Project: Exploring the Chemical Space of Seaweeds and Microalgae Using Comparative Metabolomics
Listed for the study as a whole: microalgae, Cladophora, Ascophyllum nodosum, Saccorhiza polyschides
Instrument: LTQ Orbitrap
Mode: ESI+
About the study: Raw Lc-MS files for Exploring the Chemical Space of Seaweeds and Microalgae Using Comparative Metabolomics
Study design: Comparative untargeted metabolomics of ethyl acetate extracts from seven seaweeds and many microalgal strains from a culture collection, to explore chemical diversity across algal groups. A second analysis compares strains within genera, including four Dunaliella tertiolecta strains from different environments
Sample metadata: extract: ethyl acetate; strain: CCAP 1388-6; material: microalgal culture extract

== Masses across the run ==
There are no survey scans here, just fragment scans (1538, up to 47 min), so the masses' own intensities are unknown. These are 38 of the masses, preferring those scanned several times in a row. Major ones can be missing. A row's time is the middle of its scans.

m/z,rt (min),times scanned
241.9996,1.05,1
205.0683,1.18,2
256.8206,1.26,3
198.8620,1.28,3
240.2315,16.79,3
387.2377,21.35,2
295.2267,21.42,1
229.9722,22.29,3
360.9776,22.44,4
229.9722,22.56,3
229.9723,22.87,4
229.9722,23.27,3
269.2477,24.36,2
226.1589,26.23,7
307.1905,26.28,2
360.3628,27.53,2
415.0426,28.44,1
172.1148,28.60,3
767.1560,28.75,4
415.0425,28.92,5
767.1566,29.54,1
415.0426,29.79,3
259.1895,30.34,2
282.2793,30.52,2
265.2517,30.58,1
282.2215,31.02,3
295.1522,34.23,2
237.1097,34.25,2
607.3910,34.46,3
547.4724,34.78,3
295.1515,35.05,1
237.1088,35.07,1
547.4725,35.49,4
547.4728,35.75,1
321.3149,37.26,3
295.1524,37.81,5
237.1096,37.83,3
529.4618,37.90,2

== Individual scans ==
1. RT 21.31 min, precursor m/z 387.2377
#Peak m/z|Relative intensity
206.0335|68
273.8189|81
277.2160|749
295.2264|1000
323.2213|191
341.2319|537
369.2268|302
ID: C20H35O7+; most likely C20H34O7 as [M+H]+. No structure assigned. Confidence 0.92.
Peak assignments:
277.2160 C18H29O2+
295.2264 C18H31O3+
323.2213 C19H31O4+
341.2319 C19H33O5+
369.2268 C20H33O6+

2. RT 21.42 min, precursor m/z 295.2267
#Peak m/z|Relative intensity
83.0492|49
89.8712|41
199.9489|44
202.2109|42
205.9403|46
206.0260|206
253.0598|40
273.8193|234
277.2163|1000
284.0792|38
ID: C18H31O3+; most likely C18H30O3 as [M+H]+. No structure assigned. Confidence 0.98.
Peak assignments:
83.0492 C5H7O+
277.2163 C18H29O2+

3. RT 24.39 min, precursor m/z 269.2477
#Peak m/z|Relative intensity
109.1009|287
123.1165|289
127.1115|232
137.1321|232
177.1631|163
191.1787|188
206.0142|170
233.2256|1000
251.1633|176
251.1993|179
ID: C17H33O2+; most likely C17H32O2 as [M+H]+. No structure assigned. Confidence 0.92.
Candidates for C17H32O2 [M+H]+, with the chance of each:
CC1CC(C(C)(C)C2CCC(O)C(C)C2)CCC1O (0.07)
CC(O)CC1C(C)(O)CCC2C(C)(C)CCCC21C (0.06)
CCC1(O)CCC2C(C)(C)CCCC2(C)C1CCO (0.03)
something else (0.84)
Peak assignments:
109.1009 C8H13+
123.1165 C9H15+
127.1115 C8H15O+
137.1321 C10H17+
191.1787 C14H23+
233.2256 C17H29+

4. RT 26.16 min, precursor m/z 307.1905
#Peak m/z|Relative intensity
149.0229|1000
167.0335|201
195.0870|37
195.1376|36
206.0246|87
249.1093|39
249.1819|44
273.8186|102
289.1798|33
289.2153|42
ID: C18H27O4+; most likely C18H26O4 as [M+H]+. No structure assigned. Confidence 0.98. Likely class: Benzene and substituted derivatives.
Peak assignments:
149.0229 C8H5O3+
167.0335 C8H7O4+

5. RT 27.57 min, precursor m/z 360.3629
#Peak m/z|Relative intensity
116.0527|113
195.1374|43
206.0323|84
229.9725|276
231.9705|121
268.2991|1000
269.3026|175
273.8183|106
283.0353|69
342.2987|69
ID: Likely Cetalkonium, CCCCCCCCCCCCCCCC[N+](C)(C)Cc1ccccc1 or a close isomer (C25H46N, [M]+). Confidence 0.81.
Peak assignments:
268.2991 C18H38N+

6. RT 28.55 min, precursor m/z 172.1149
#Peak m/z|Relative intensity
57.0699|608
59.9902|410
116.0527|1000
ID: C9H18NS+; most likely C9H17NS as [M+H]+. No structure assigned. Confidence 0.79.
Candidates for C9H17NS [M+H]+, with the chance of each:
CC1=NC(CC(C)C)SC1C (0.13)
something else (0.87)
Peak assignments:
57.0699 C4H9+
59.9902 CH2NS+
116.0527 C5H10NS+

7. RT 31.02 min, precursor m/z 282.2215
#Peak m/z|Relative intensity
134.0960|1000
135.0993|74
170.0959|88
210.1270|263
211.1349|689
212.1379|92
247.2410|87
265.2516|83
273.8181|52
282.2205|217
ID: C20H28N+; most likely C20H27N as [M+H]+. No structure assigned. Confidence 0.99. Likely class: Benzene and substituted derivatives.
Candidates for C20H27N [M+H]+, with the chance of each:
N-phenyl-4-(2,4,4-trimethylpentan-2-yl)aniline, CC(C)(C)CC(C)(C)c1ccc(Nc2ccccc2)cc1 (0.32)
DBDPA, CC(C)(C)c1ccc(Nc2ccc(C(C)(C)C)cc2)cc1 (0.04)
something else (0.64)
Peak assignments:
134.0960 C9H12N+
170.0959 C12H12N+
210.1270 C15H16N+
211.1349 C15H17N+•
282.2205 C20H28N+ precursor

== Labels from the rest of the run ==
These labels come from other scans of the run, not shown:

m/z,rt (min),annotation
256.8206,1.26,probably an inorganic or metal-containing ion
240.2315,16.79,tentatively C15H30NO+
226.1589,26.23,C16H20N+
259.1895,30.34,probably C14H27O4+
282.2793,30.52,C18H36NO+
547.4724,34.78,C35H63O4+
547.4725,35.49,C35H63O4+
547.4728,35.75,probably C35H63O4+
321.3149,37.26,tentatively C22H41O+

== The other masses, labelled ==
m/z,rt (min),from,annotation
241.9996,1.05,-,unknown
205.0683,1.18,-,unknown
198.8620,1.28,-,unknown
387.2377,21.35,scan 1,probably C20H34O7 [M+H]+
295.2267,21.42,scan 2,probably C18H30O3 [M+H]+
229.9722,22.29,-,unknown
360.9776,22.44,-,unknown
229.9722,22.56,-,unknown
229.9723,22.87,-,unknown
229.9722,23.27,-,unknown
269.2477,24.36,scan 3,probably C17H32O2 [M+H]+
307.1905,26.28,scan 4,probably C18H26O4 [M+H]+
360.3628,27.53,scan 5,"likely Cetalkonium or an isomer, C25H46N [M]+, usually a lab contaminant"
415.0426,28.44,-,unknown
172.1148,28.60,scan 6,probably C9H17NS [M+H]+
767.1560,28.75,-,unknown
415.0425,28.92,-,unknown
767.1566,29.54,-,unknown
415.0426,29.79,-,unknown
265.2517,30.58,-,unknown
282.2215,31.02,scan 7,probably C20H27N [M+H]+
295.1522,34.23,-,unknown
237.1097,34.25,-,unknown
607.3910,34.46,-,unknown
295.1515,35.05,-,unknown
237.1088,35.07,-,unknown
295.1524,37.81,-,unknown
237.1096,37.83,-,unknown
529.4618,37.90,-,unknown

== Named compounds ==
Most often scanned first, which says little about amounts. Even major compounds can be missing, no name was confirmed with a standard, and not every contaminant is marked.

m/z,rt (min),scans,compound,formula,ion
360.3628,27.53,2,"likely Cetalkonium or an isomer, usually a lab contaminant",C25H46N,[M]+